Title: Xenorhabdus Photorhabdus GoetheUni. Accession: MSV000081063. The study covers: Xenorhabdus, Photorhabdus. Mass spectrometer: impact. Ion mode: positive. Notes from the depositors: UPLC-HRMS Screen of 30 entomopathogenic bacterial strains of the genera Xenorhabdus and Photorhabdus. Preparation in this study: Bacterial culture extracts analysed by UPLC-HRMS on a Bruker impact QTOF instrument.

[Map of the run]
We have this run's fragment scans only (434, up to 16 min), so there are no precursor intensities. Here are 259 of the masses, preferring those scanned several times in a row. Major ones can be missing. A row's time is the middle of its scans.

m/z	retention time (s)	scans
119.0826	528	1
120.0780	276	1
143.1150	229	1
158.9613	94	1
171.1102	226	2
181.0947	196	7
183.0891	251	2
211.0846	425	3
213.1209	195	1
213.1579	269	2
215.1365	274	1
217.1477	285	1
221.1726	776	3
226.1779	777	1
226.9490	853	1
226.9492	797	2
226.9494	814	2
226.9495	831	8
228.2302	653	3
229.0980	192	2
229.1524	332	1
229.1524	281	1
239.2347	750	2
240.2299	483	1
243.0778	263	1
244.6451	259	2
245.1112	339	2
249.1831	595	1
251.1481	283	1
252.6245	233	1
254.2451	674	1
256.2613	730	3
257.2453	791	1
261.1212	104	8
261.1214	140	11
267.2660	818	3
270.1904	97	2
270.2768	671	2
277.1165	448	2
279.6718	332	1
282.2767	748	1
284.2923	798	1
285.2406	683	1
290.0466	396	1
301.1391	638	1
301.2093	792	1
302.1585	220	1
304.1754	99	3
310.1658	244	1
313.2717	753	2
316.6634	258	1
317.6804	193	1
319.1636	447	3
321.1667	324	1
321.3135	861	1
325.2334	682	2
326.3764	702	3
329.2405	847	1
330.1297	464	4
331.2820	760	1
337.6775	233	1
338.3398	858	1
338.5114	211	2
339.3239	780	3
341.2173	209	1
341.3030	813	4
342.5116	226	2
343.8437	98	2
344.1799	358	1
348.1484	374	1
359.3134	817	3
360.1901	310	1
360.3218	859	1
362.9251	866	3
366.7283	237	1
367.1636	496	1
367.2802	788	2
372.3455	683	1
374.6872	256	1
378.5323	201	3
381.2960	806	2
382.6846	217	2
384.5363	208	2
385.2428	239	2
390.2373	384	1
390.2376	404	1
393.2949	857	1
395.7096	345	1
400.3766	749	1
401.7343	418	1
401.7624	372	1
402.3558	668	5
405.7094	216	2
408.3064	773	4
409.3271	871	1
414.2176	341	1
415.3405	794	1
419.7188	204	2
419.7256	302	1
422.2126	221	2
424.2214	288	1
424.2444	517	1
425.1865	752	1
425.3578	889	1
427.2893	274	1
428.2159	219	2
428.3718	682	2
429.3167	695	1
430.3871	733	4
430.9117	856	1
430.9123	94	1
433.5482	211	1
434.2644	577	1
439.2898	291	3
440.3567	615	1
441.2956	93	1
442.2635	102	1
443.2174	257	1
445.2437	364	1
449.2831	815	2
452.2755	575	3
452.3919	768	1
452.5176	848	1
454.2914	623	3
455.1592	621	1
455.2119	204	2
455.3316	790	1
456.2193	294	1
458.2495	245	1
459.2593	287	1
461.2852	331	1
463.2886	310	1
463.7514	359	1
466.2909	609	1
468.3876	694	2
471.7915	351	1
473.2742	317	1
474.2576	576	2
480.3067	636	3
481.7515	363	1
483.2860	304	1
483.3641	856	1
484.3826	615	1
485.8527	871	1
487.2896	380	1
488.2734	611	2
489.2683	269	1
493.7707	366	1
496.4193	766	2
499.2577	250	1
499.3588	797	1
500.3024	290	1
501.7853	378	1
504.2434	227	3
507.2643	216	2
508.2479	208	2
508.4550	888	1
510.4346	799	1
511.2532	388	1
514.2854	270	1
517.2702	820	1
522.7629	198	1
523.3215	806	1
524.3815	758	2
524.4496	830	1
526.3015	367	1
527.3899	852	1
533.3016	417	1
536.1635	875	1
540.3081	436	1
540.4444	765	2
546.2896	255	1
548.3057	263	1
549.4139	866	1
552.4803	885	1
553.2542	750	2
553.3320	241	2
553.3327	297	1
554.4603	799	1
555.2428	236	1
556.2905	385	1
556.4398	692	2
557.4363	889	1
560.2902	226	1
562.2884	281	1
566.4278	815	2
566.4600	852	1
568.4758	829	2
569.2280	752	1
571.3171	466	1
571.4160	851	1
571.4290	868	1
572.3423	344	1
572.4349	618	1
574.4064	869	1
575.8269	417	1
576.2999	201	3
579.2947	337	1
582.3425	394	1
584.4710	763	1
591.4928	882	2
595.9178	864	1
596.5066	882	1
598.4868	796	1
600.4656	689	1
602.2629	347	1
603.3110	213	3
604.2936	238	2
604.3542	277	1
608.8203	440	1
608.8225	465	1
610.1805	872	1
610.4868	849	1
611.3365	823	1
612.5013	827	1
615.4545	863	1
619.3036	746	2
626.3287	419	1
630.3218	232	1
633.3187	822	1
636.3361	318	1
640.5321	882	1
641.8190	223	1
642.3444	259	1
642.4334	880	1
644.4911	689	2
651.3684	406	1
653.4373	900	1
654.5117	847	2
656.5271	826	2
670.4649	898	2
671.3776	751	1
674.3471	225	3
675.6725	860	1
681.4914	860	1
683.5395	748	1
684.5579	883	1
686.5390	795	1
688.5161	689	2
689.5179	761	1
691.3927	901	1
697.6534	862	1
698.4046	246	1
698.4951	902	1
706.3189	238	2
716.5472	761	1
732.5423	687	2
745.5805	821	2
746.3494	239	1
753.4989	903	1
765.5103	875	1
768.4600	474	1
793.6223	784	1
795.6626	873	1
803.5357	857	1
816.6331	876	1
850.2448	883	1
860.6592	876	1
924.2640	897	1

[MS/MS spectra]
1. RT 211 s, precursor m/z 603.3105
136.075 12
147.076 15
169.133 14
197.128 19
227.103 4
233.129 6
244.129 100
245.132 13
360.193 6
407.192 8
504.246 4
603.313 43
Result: [M+H]+ of C29H42N6O8; probably CC(C)C(N)C(=O)N1CCCC1C(=O)NC(Cc1ccc(O)cc1)C(=O)N1CCCC1C(=O)NC(CCC(N)=O)C(=O)O or a near isomer. Confidence 0.78. Likely class: Polypeptides.
Peak formulas, by exact mass:
- 136.075 C8H10NO+
- 147.076 C5H11N2O3+
- 169.133 C9H17N2O+
- 197.128 C10H17N2O2+
- 233.129 C18H17+
- 360.193 C24H26NO2+
- 504.246 C24H34N5O7+ (C5H9NO lost)
- 603.313 C29H43N6O8+ precursor

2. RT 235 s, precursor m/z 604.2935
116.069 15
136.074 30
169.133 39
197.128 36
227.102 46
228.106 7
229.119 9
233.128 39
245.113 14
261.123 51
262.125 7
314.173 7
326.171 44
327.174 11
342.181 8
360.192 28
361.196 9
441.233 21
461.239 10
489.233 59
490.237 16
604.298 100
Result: [M+H]+ of C29H41N5O9; probably beta-casochemotide-1, CC(C)C(NC(=O)C1CCCN1C(=O)C(N)Cc1ccc(O)cc1)C(=O)NC(CCC(=O)O)C(=O)N1CCCC1C(=O)O or a near isomer. Confidence 0.74. Likely class: Polypeptides.
Peak formulas, by exact mass:
- 116.069 C5H10NO2+
- 136.074 C8H10NO+
- 169.133 C9H17N2O+
- 197.128 C10H17N2O2+
- 229.119 C15H17O2+
- 314.173 C19H24NO3+
- 489.233 C24H33N4O7+
- 604.298 C29H42N5O9+ precursor

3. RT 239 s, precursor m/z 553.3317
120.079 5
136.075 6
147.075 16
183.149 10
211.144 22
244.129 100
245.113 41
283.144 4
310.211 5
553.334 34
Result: [M+H]+ of C26H44N6O7; a weak lead is CC(C)CC(N)C(=O)N1CCCC1C(=O)NC(C(=O)N1CCCC1C(=O)NC(CCC(N)=O)C(=O)O)C(C)C or something close to it. Confidence 0.58.
Peak formulas, by exact mass:
- 120.079 C8H10N+
- 136.075 C8H10NO+
- 147.075 C5H11N2O3+
- 183.149 C10H19N2O+
- 553.334 C26H45N6O7+ precursor

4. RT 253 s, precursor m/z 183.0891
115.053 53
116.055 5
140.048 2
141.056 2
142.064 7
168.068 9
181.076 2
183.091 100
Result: C12H10N2, seen as [M+H]+; assigned to Harman, Cc1nccc2c1[nH]c1ccccc12. Confidence 0.93. Likely class: Harmala alkaloids.
Peak formulas, by exact mass:
- 115.053 C9H7+ (C3H4N2 lost)
- 140.048 C10H6N+ (C2H5N lost)
- 142.064 C10H8N+ (C2H3N lost)
- 183.091 C12H11N2+ precursor
Possible structures for C12H10N2 [M+H]+ (probability):
- 0.93 Harman, Cc1nccc2c1[nH]c1ccccc12
- 0.07 other

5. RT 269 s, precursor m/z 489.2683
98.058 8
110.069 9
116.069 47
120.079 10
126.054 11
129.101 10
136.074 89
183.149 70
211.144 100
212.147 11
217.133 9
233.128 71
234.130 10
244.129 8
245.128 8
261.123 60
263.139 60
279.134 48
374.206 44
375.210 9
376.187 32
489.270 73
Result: [M+H]+ of C25H36N4O6; a weak lead is CC(C)CC(N)C(=O)N1CCCC1C(=O)NC(Cc1ccc(O)cc1)C(=O)N1CCCC1C(=O)O or something close to it. Confidence 0.52. Likely class: Polypeptides.
Peak formulas, by exact mass:
- 98.058 C5H8NO+
- 110.069 C5H8N3+
- 116.069 C5H10NO2+
- 120.079 C8H10N+
- 126.054 C6H8NO2+
- 129.101 C6H13N2O+
- 136.074 C8H10NO+
- 183.149 C10H19N2O+
- 217.133 C13H17N2O+
- 374.206 C20H28N3O4+
- 489.270 C25H37N4O6+ precursor
Possible structures for C25H36N4O6 [M+H]+ (probability):
- 0.34 CC(C)CC(N)C(=O)N1CCCC1C(=O)NC(Cc1ccc(O)cc1)C(=O)N1CCCC1C(=O)O
- 0.06 CCC(C)C(N)C(=O)N1CCCC1C(=O)NC(Cc1ccc(O)cc1)C(=O)N1CCCC1C(=O)O (in silico)
- 0.60 other

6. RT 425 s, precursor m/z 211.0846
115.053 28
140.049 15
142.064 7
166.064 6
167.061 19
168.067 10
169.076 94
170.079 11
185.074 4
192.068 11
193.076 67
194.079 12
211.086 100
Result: Tentative: 1-acetyl beta carboline (C13H10N2O, [M+H]+), c1cccc2[nH]c3c(C(C)=O)nccc3c12, or a close isomer. Compound class: Alkaloids and derivatives / Harmala alkaloids.
Peak formulas, by exact mass:
- 166.064 C12H8N+ (CH3NO lost)
- 169.076 C11H9N2+ (C2H2O lost)
- 193.076 C13H9N2+ (H2O lost)
- 211.086 C13H11N2O+ precursor

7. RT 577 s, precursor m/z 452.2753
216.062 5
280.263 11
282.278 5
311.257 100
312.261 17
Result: Level 3: LPE 16:1 | C21H42NO7P | [M+H]+.
Peak formulas, by exact mass:
- 280.263 C18H34NO+
- 282.278 C18H36NO+
- 311.257 C19H35O3+

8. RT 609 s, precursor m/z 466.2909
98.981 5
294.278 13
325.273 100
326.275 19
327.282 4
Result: lysophosphatidylethanolamine; LPE 17:1; C22H44NO7P; [M+H]+. The chain is known only by its carbons and double bonds.
Peak formulas, by exact mass:
- 98.981 H4O4P+
- 294.278 C19H36NO+
- 325.273 C20H37O3+

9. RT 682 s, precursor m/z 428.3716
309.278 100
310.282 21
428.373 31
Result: [M]+ of C25H50NO4; a weak lead is CCCCCCCCC=CCCCCCCCC(=O)OCC[N+](C)(CCO)CCO or something close to it. Confidence 0.59.
Peak formulas, by exact mass:
- 309.278 C20H37O2+
- 428.373 C25H50NO4+ precursor

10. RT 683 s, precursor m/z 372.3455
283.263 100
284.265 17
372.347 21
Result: [M]+ of C22H46NO3; probably 2-hexadecanoyloxyethyl-(2-hydroxyethyl)-dimethylazanium, CCCCCCCCCCCCCCCC(=O)OCC[N+](C)(C)CCO or a near isomer. Confidence 0.82.
Peak formulas, by exact mass:
- 283.263 C18H35O2+ (C4H11NO lost)
- 372.347 C22H46NO3+ precursor

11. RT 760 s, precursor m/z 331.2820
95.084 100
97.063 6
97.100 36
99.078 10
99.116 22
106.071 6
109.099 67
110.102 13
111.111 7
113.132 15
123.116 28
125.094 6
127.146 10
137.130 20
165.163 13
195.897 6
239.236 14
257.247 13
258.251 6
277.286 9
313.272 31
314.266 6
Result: A weak lead: MG 16:0, C19H38O4, [M+H]+. Confidence 0.55.
Peak formulas, by exact mass:
- 95.084 C7H11+
- 97.063 C6H9O+
- 97.100 C7H13+
- 99.078 C6H11O+
- 99.116 C7H15+
- 109.099 C8H13+
- 113.132 C8H17+
- 123.116 C9H15+
- 125.094 C8H13O+
- 127.146 C9H19+
- 137.130 C10H17+
- 165.163 C12H21+
- 239.236 C16H31O+ (C3H8O3 lost)
- 257.247 C16H33O2+ (C3H6O2 lost)
- 313.272 C19H37O3+ (H2O lost)

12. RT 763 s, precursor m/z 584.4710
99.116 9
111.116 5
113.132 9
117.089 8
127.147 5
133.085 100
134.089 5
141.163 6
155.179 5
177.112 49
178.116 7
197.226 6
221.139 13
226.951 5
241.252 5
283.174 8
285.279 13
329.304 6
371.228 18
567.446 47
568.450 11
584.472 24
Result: [M+NH4]+ of C30H62O9; a weak lead is CCCCCCCCCCCCCCOCCOCCOCCOCCOCCOCCOCCOCCO or something close to it. Confidence 0.51. Likely class: Organooxygen compounds.
Peak formulas, by exact mass:
- 99.116 C7H15+
- 111.116 C8H15+
- 113.132 C8H17+
- 117.089 C6H13O2+
- 127.147 C9H19+
- 133.085 C6H13O3+
- 141.163 C10H21+
- 155.179 C11H23+
- 177.112 C8H17O4+
- 197.226 C14H29+
- 241.252 C16H33O+
- 283.174 C12H27O7+
- 285.279 C18H37O2+
- 371.228 C16H35O9+
- 567.446 C30H63O9+ (NH3 lost)
- 584.472 C30H66NO9+ precursor

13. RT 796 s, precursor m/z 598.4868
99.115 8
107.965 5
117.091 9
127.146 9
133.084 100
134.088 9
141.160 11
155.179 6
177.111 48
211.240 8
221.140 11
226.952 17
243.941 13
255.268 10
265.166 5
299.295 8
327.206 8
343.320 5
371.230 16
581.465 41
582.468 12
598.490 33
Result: [M+NH4]+ of C31H64O9; a weak lead is CCCCCCCCCCCCCCCOCCOCCOCCOCCOCCOCCOCCOCCO or something close to it. Confidence 0.51. Likely class: Organooxygen compounds.
Peak formulas, by exact mass:
- 99.115 C7H15+
- 117.091 C6H13O2+
- 127.146 C9H19+
- 155.179 C11H23+
- 211.240 C15H31+
- 255.268 C17H35O+
- 299.295 C19H39O2+
- 598.490 C31H68NO9+ precursor
Possible structures for C31H64O9 [M+NH4]+ (probability):
- 0.41 CCCCCCCCCCCCCCCOCCOCCOCCOCCOCCOCCOCCOCCO
- 0.59 other

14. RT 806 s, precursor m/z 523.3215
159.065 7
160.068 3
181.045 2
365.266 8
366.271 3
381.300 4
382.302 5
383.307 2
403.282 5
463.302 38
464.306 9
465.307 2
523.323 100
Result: [M+Na]+ of C27H48O8; a weak lead is 2,3-diacetyloxypropyl 12-acetyloxyoctadecanoate, CCCCCCC(CCCCCCCCCCC(=O)OCC(COC(C)=O)OC(C)=O)OC(C)=O or something close to it. Confidence 0.51.
Peak formulas, by exact mass:
- 159.065 C7H11O4+
- 181.045 C7H10NaO4+
- 381.300 C23H41O4+
- 523.323 C27H48NaO8+ precursor
Possible structures for C27H48O8 [M+Na]+ (probability):
- 0.37 2,3-diacetyloxypropyl 12-acetyloxyoctadecanoate, CCCCCCC(CCCCCCCCCCC(=O)OCC(COC(C)=O)OC(C)=O)OC(C)=O
- 0.07 1,3-diacetyloxypropan-2-yl 12-acetyloxyoctadecanoate, CCCCCCC(CCCCCCCCCCC(=O)OC(COC(C)=O)COC(C)=O)OC(C)=O
- 0.06 CCCCCCCC(CCCCCCCCCC(=O)OCC(COC(C)=O)OC(C)=O)OC(C)=O
- 0.03 2,3-diacetyloxypropyl 3-acetyloxyoctadecanoate, CCCCCCCCCCCCCCCC(CC(=O)OCC(COC(C)=O)OC(C)=O)OC(C)=O
- 0.47 other

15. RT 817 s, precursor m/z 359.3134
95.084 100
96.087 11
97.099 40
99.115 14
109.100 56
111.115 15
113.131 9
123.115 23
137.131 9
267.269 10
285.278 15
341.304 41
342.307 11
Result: [M+H]+ of MG 18:0, C21H42O4. Confidence 0.90.
Peak formulas, by exact mass:
- 95.084 C7H11+
- 97.099 C7H13+
- 99.115 C7H15+
- 109.100 C8H13+
- 111.115 C8H15+
- 113.131 C8H17+
- 123.115 C9H15+
- 137.131 C10H17+
- 285.278 C18H37O2+ (C3H6O2 lost)
- 341.304 C21H41O3+ (H2O lost)

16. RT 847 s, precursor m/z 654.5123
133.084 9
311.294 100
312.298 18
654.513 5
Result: [M+NH4]+ of C34H68O10; probably CCCCCCCCCCCCCCCCCC(=O)OCCOCCOCCOCCOCCOCCOCCOCCO or a near isomer. Confidence 0.73. Likely class: Fatty Acyls.
Peak formulas, by exact mass:
- 311.294 C20H39O2+
- 654.513 C34H72NO10+ precursor

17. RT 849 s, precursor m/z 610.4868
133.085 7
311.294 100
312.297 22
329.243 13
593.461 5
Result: [M+NH4]+ of C32H64O9; a weak lead is CCCCCCCCCCCCCCCCCC(=O)OCCOCCOCCOCCOCCOCCOCCO or something close to it. Confidence 0.58. Likely class: Fatty Acyls.
Peak formulas, by exact mass:
- 311.294 C20H39O2+
- 329.243 C22H33O2+
- 593.461 C32H65O9+ (NH3 lost)

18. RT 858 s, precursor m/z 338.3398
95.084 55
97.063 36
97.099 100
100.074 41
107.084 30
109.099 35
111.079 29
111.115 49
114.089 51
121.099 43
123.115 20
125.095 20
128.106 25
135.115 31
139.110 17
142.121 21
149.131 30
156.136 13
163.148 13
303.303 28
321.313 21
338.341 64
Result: C22H43NO, [M+H]+: FA 22:1 amide or an isomer (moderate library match). Compound class: fatty acid amide.
Peak formulas, by exact mass:
- 95.084 C7H11+
- 97.099 C7H13+
- 100.074 C5H10NO+
- 107.084 C8H11+
- 109.099 C8H13+
- 111.115 C8H15+
- 114.089 C6H12NO+
- 121.099 C9H13+
- 123.115 C9H15+
- 125.095 C8H13O+
- 128.106 C7H14NO+
- 135.115 C10H15+
- 139.110 C9H15O+
- 142.121 C8H16NO+
- 149.131 C11H17+
- 156.136 C9H18NO+
- 163.148 C12H19+
- 303.303 C22H39+ (H2O + NH3 lost)
- 321.313 C22H41O+ (NH3 lost)
- 338.341 C22H44NO+ precursor

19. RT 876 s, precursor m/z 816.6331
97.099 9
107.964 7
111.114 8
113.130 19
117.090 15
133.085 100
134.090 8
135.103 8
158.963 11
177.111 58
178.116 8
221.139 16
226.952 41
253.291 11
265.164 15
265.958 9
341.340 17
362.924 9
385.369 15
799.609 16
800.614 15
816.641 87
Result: [M+NH4]+ of C42H86O13; a weak lead is CCCCCCCCCCCCCCCCCCOCCOCCOCCOCCOCCOCCOCCOCCOCCOCCOCCOCCO or something close to it. Confidence 0.51.
Peak formulas, by exact mass:
- 97.099 C7H13+
- 111.114 C8H15+
- 113.130 C8H17+
- 117.090 C6H13O2+
- 133.085 C6H13O3+
- 177.111 C8H17O4+
- 265.164 C12H25O6+
- 341.340 C22H45O2+
- 799.609 C42H87O13+ (NH3 lost)
- 816.641 C42H90NO13+ precursor
Possible structures for C42H86O13 [M+NH4]+ (probability):
- 0.40 CCCCCCCCCCCCCCCCCCOCCOCCOCCOCCOCCOCCOCCOCCOCCOCCOCCOCCO
- 0.03 CC(CCC(COCCOCCOCCOCCOCCOCCOCCOCCOCCOCCOCCOCCO)C(C)CC(C)(C)C)CC(C)(C)C
- 0.57 other

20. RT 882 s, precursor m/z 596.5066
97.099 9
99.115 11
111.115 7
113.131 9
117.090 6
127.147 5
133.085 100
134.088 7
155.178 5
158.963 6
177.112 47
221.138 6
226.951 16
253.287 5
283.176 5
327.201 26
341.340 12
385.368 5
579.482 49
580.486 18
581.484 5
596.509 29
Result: [M+NH4]+ of C32H66O8; a weak lead is CCCCCCCCCCCCCCCCCCOCCOCCOCCOCCOCCOCCOCCO or something close to it. Confidence 0.51. Likely class: Organooxygen compounds.
Peak formulas, by exact mass:
- 97.099 C7H13+
- 99.115 C7H15+
- 111.115 C8H15+
- 113.131 C8H17+
- 117.090 C6H13O2+
- 127.147 C9H19+
- 155.178 C11H23+
- 253.287 C18H37+
- 579.482 C32H67O8+ (NH3 lost)
- 596.509 C32H70NO8+ precursor

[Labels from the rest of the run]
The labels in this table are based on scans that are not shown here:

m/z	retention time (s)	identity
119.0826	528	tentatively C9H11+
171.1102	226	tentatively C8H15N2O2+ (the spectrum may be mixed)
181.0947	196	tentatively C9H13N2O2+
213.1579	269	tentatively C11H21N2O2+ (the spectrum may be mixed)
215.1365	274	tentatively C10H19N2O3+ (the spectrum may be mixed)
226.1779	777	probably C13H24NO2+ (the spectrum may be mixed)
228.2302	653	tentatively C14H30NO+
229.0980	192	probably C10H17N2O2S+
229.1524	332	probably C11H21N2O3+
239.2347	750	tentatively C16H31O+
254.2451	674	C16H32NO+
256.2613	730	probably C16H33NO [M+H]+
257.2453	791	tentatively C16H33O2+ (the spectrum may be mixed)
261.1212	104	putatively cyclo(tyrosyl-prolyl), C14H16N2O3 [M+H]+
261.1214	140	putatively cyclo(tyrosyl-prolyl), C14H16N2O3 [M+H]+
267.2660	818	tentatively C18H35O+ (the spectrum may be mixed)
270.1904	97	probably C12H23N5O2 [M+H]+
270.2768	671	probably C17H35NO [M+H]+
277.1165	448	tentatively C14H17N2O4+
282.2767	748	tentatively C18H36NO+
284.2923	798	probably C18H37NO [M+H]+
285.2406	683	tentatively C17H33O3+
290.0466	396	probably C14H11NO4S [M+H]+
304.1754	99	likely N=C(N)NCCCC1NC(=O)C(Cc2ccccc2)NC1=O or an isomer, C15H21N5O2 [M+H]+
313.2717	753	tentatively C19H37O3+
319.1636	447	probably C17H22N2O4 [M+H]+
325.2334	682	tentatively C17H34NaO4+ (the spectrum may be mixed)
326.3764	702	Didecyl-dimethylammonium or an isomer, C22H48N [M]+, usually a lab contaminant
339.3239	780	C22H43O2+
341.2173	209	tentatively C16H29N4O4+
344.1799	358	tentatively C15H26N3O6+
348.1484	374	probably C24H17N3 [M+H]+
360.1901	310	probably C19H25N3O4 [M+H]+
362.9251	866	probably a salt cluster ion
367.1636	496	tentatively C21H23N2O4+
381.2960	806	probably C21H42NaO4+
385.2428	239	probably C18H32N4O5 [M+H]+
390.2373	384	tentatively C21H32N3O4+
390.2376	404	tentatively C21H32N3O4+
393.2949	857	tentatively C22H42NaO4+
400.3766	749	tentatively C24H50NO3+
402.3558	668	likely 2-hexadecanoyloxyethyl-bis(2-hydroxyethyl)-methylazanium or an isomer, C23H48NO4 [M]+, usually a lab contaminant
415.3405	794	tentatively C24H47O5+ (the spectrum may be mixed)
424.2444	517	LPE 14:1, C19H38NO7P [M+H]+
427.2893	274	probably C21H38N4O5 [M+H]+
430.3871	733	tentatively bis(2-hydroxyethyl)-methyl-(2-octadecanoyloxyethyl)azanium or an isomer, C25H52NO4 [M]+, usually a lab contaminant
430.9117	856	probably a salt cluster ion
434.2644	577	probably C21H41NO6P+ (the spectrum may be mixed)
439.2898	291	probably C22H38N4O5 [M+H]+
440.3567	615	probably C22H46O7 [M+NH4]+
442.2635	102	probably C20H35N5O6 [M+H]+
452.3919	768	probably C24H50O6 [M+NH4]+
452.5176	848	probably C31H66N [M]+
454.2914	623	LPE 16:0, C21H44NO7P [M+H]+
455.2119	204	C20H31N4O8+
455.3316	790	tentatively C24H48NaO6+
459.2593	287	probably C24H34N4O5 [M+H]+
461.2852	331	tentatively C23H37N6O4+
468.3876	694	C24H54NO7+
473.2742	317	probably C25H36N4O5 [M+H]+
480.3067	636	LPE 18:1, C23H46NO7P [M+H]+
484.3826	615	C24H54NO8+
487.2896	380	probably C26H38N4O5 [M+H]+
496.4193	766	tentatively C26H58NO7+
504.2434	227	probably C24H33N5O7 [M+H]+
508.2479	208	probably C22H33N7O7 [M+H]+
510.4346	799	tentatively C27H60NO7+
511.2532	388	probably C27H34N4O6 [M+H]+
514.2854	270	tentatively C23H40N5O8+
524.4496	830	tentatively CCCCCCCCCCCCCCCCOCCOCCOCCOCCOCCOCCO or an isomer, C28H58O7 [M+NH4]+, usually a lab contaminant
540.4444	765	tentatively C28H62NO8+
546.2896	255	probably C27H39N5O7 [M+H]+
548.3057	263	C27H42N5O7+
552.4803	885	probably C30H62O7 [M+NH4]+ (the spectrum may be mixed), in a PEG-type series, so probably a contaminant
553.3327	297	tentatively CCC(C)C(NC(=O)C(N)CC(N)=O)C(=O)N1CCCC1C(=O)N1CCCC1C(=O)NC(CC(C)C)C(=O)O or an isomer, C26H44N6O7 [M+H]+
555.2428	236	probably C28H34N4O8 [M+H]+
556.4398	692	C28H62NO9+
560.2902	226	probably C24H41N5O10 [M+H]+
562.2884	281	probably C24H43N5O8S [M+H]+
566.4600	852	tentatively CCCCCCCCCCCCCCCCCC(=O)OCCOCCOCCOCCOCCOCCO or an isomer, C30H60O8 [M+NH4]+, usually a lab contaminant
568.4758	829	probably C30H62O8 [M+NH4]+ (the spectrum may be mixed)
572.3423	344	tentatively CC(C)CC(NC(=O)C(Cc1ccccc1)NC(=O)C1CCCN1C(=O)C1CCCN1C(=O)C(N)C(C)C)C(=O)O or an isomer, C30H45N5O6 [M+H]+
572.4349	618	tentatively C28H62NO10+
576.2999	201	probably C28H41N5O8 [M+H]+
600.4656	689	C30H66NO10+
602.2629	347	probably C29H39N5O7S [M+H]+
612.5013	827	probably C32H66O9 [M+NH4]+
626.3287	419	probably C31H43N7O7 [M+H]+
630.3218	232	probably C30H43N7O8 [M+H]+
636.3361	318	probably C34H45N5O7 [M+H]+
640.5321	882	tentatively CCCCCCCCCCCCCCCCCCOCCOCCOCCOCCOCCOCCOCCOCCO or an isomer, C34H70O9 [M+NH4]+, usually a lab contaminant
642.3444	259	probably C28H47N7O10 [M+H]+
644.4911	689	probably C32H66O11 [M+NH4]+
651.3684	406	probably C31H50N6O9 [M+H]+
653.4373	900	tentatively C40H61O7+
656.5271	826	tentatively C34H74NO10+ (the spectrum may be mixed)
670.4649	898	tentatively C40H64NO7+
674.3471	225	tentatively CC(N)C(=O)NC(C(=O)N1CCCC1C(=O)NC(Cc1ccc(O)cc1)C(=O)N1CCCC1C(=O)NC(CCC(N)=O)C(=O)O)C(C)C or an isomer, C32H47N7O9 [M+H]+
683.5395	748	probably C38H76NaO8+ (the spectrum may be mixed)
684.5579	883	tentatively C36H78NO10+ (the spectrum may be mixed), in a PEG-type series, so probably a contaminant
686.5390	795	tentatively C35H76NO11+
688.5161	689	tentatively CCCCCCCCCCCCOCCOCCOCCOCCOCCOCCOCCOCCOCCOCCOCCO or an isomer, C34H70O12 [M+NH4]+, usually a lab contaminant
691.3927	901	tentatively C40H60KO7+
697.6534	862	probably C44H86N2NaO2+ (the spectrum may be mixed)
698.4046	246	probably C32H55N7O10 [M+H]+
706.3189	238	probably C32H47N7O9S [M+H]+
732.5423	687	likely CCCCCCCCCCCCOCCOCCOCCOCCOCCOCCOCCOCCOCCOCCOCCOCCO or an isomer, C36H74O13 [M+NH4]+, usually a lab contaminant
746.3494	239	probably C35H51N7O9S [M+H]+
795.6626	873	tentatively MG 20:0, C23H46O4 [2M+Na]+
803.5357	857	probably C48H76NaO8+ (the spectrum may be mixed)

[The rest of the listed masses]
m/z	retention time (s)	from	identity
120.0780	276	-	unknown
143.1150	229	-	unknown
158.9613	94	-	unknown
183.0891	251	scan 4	Harman, C12H10N2 [M+H]+
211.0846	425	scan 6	tentatively 1-acetyl beta carboline or an isomer, C13H10N2O [M+H]+
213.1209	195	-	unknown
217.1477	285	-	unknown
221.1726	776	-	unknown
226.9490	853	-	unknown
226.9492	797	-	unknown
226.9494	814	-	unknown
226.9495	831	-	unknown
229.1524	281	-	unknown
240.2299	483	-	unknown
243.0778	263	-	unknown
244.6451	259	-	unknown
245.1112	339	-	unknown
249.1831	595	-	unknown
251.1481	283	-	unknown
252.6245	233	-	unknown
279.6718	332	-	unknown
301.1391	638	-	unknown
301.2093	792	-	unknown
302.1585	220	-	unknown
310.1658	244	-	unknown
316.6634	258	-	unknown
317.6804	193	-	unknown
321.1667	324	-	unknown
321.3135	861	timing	probably [M+H-NH3]+ of the molecule that gives 338.3398 (tentatively FA 22:1 amide or an isomer), usually a lab contaminant
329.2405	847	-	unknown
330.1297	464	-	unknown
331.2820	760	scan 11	tentatively MG 16:0, C19H38O4 [M+H]+
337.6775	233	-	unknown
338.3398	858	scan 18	tentatively FA 22:1 amide or an isomer, C22H43NO [M+H]+, usually a lab contaminant
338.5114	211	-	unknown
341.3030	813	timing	probably [M+H-H2O]+ of the molecule that gives 359.3134 (MG 18:0)
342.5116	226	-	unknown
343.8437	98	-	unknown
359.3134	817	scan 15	MG 18:0, C21H42O4 [M+H]+
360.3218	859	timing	probably [M+Na]+ of the molecule that gives 338.3398 (tentatively FA 22:1 amide or an isomer), usually a lab contaminant
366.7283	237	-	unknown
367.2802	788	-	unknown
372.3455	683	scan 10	likely 2-hexadecanoyloxyethyl-(2-hydroxyethyl)-dimethylazanium or an isomer, C22H46NO3 [M]+
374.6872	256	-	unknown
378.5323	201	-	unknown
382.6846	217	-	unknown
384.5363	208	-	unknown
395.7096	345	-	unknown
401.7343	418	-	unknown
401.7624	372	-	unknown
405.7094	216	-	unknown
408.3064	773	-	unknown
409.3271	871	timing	probably [M+Na]+ of the molecule that gives 795.6626 (tentatively MG 20:0)
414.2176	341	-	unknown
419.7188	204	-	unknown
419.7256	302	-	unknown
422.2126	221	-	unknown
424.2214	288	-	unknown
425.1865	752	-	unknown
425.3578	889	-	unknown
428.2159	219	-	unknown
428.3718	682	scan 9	tentatively CCCCCCCCC=CCCCCCCCC(=O)OCC[N+](C)(CCO)CCO or an isomer, C25H50NO4 [M]+, usually a lab contaminant
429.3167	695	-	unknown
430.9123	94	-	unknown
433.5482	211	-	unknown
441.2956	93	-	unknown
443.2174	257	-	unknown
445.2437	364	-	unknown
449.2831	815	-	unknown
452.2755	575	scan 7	LPE 16:1, C21H42NO7P [M+H]+
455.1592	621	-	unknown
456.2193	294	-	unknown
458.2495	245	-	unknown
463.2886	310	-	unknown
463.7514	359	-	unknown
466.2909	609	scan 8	LPE 17:1, C22H44NO7P [M+H]+
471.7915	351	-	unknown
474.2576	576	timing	probably [M+Na]+ of the molecule that gives 452.2755 (LPE 16:1)
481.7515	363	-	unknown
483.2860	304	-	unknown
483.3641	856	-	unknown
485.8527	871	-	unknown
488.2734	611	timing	probably [M+Na]+ of the molecule that gives 466.2909 (LPE 17:1)
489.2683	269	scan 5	tentatively CC(C)CC(N)C(=O)N1CCCC1C(=O)NC(Cc1ccc(O)cc1)C(=O)N1CCCC1C(=O)O or an isomer, C25H36N4O6 [M+H]+
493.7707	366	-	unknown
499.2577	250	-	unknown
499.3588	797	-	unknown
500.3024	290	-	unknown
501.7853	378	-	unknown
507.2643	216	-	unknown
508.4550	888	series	likely a PEG-type polymer or detergent, one of a series with steps of C2H4O
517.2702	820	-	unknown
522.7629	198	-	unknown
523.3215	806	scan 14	tentatively 2,3-diacetyloxypropyl 12-acetyloxyoctadecanoate or an isomer, C27H48O8 [M+Na]+
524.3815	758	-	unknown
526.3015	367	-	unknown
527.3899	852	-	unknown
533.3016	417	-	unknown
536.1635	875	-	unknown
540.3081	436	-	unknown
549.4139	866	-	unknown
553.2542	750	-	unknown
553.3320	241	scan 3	tentatively CC(C)CC(N)C(=O)N1CCCC1C(=O)NC(C(=O)N1CCCC1C(=O)NC(CCC(N)=O)C(=O)O)C(C)C or an isomer, C26H44N6O7 [M+H]+
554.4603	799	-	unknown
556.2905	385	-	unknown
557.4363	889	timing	probably [M+Na]+ of the molecule that gives 552.4803 (C30H62O7), in a PEG-type series, so probably a contaminant
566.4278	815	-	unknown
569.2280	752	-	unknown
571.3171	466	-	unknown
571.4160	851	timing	probably [M+Na]+ of the molecule that gives 566.4600 (tentatively CCCCCCCCCCCCCCCCCC(=O)OCCOCCOCCOCCOCCOCCO or an isomer), usually a lab contaminant
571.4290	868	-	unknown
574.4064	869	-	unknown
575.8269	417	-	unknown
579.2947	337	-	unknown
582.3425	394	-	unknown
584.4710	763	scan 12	tentatively CCCCCCCCCCCCCCOCCOCCOCCOCCOCCOCCOCCOCCO or an isomer, C30H62O9 [M+NH4]+, usually a lab contaminant
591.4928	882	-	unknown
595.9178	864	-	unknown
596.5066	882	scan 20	tentatively CCCCCCCCCCCCCCCCCCOCCOCCOCCOCCOCCOCCOCCO or an isomer, C32H66O8 [M+NH4]+, usually a lab contaminant
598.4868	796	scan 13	tentatively CCCCCCCCCCCCCCCOCCOCCOCCOCCOCCOCCOCCOCCO or an isomer, C31H64O9 [M+NH4]+, usually a lab contaminant
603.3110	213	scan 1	likely CC(C)C(N)C(=O)N1CCCC1C(=O)NC(Cc1ccc(O)cc1)C(=O)N1CCCC1C(=O)NC(CCC(N)=O)C(=O)O or an isomer, C29H42N6O8 [M+H]+
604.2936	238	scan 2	likely beta-casochemotide-1 or an isomer, C29H41N5O9 [M+H]+
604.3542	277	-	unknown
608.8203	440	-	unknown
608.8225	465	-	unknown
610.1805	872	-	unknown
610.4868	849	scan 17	tentatively CCCCCCCCCCCCCCCCCC(=O)OCCOCCOCCOCCOCCOCCOCCO or an isomer, C32H64O9 [M+NH4]+, usually a lab contaminant
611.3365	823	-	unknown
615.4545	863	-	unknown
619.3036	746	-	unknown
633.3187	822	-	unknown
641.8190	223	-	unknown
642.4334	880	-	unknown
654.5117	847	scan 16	likely CCCCCCCCCCCCCCCCCC(=O)OCCOCCOCCOCCOCCOCCOCCOCCO or an isomer, C34H68O10 [M+NH4]+, usually a lab contaminant
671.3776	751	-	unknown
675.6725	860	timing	probably [2M+H]+ of the molecule that gives 338.3398 (tentatively FA 22:1 amide or an isomer), usually a lab contaminant
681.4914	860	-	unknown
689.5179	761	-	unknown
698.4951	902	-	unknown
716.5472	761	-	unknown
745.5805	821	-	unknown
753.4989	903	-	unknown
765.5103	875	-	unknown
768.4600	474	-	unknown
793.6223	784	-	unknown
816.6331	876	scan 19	tentatively CCCCCCCCCCCCCCCCCCOCCOCCOCCOCCOCCOCCOCCOCCOCCOCCOCCOCCO or an isomer, C42H86O13 [M+NH4]+, usually a lab contaminant
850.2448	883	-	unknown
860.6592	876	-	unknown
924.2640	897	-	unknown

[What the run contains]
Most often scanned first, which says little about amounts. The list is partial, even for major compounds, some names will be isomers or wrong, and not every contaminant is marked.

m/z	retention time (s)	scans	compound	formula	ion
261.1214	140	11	putatively cyclo(tyrosyl-prolyl)	C14H16N2O3	[M+H]+
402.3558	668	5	likely 2-hexadecanoyloxyethyl-bis(2-hydroxyethyl)-methylazanium or an isomer, usually a lab contaminant	C23H48NO4	[M]+
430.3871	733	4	tentatively bis(2-hydroxyethyl)-methyl-(2-octadecanoyloxyethyl)azanium or an isomer, usually a lab contaminant	C25H52NO4	[M]+
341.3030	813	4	MG 18:0	C21H42O4	probably [M+H-H2O]+
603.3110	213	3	likely CC(C)C(N)C(=O)N1CCCC1C(=O)NC(Cc1ccc(O)cc1)C(=O)N1CCCC1C(=O)NC(CCC(N)=O)C(=O)O or an isomer	C29H42N6O8	[M+H]+
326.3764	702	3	Didecyl-dimethylammonium or an isomer, usually a lab contaminant	C22H48N	[M]+
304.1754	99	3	likely N=C(N)NCCCC1NC(=O)C(Cc2ccccc2)NC1=O or an isomer	C15H21N5O2	[M+H]+
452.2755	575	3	LPE 16:1	C21H42NO7P	[M+H]+
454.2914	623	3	LPE 16:0	C21H44NO7P	[M+H]+
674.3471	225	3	tentatively CC(N)C(=O)NC(C(=O)N1CCCC1C(=O)NC(Cc1ccc(O)cc1)C(=O)N1CCCC1C(=O)NC(CCC(N)=O)C(=O)O)C(C)C or an isomer	C32H47N7O9	[M+H]+
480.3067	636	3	LPE 18:1	C23H46NO7P	[M+H]+
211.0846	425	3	tentatively 1-acetyl beta carboline or an isomer	C13H10N2O	[M+H]+
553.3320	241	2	tentatively CC(C)CC(N)C(=O)N1CCCC1C(=O)NC(C(=O)N1CCCC1C(=O)NC(CCC(N)=O)C(=O)O)C(C)C or an isomer	C26H44N6O7	[M+H]+
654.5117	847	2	likely CCCCCCCCCCCCCCCCCC(=O)OCCOCCOCCOCCOCCOCCOCCOCCO or an isomer, usually a lab contaminant	C34H68O10	[M+NH4]+
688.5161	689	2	tentatively CCCCCCCCCCCCOCCOCCOCCOCCOCCOCCOCCOCCOCCOCCOCCO or an isomer, usually a lab contaminant	C34H70O12	[M+NH4]+
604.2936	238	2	likely beta-casochemotide-1 or an isomer	C29H41N5O9	[M+H]+
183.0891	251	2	Harman	C12H10N2	[M+H]+
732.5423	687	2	likely CCCCCCCCCCCCOCCOCCOCCOCCOCCOCCOCCOCCOCCOCCOCCOCCO or an isomer, usually a lab contaminant	C36H74O13	[M+NH4]+
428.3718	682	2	tentatively CCCCCCCCC=CCCCCCCCC(=O)OCC[N+](C)(CCO)CCO or an isomer, usually a lab contaminant	C25H50NO4	[M]+
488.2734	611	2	LPE 17:1	C22H44NO7P	probably [M+Na]+
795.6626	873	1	tentatively MG 20:0	C23H46O4	[2M+Na]+
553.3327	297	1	tentatively CCC(C)C(NC(=O)C(N)CC(N)=O)C(=O)N1CCCC1C(=O)N1CCCC1C(=O)NC(CC(C)C)C(=O)O or an isomer	C26H44N6O7	[M+H]+
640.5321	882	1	tentatively CCCCCCCCCCCCCCCCCCOCCOCCOCCOCCOCCOCCOCCOCCO or an isomer, usually a lab contaminant	C34H70O9	[M+NH4]+
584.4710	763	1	tentatively CCCCCCCCCCCCCCOCCOCCOCCOCCOCCOCCOCCOCCO or an isomer, usually a lab contaminant	C30H62O9	[M+NH4]+
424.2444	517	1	LPE 14:1	C19H38NO7P	[M+H]+
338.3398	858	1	tentatively FA 22:1 amide or an isomer, usually a lab contaminant	C22H43NO	[M+H]+
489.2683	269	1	tentatively CC(C)CC(N)C(=O)N1CCCC1C(=O)NC(Cc1ccc(O)cc1)C(=O)N1CCCC1C(=O)O or an isomer	C25H36N4O6	[M+H]+
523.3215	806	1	tentatively 2,3-diacetyloxypropyl 12-acetyloxyoctadecanoate or an isomer	C27H48O8	[M+Na]+
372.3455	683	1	likely 2-hexadecanoyloxyethyl-(2-hydroxyethyl)-dimethylazanium or an isomer	C22H46NO3	[M]+
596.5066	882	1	tentatively CCCCCCCCCCCCCCCCCCOCCOCCOCCOCCOCCOCCOCCO or an isomer, usually a lab contaminant	C32H66O8	[M+NH4]+
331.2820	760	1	tentatively MG 16:0	C19H38O4	[M+H]+
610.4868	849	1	tentatively CCCCCCCCCCCCCCCCCC(=O)OCCOCCOCCOCCOCCOCCOCCO or an isomer, usually a lab contaminant	C32H64O9	[M+NH4]+
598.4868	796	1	tentatively CCCCCCCCCCCCCCCOCCOCCOCCOCCOCCOCCOCCOCCO or an isomer, usually a lab contaminant	C31H64O9	[M+NH4]+
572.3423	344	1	tentatively CC(C)CC(NC(=O)C(Cc1ccccc1)NC(=O)C1CCCN1C(=O)C1CCCN1C(=O)C(N)C(C)C)C(=O)O or an isomer	C30H45N5O6	[M+H]+
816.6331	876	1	tentatively CCCCCCCCCCCCCCCCCCOCCOCCOCCOCCOCCOCCOCCOCCOCCOCCOCCOCCO or an isomer, usually a lab contaminant	C42H86O13	[M+NH4]+
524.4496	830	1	tentatively CCCCCCCCCCCCCCCCOCCOCCOCCOCCOCCOCCO or an isomer, usually a lab contaminant	C28H58O7	[M+NH4]+
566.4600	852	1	tentatively CCCCCCCCCCCCCCCCCC(=O)OCCOCCOCCOCCOCCOCCO or an isomer, usually a lab contaminant	C30H60O8	[M+NH4]+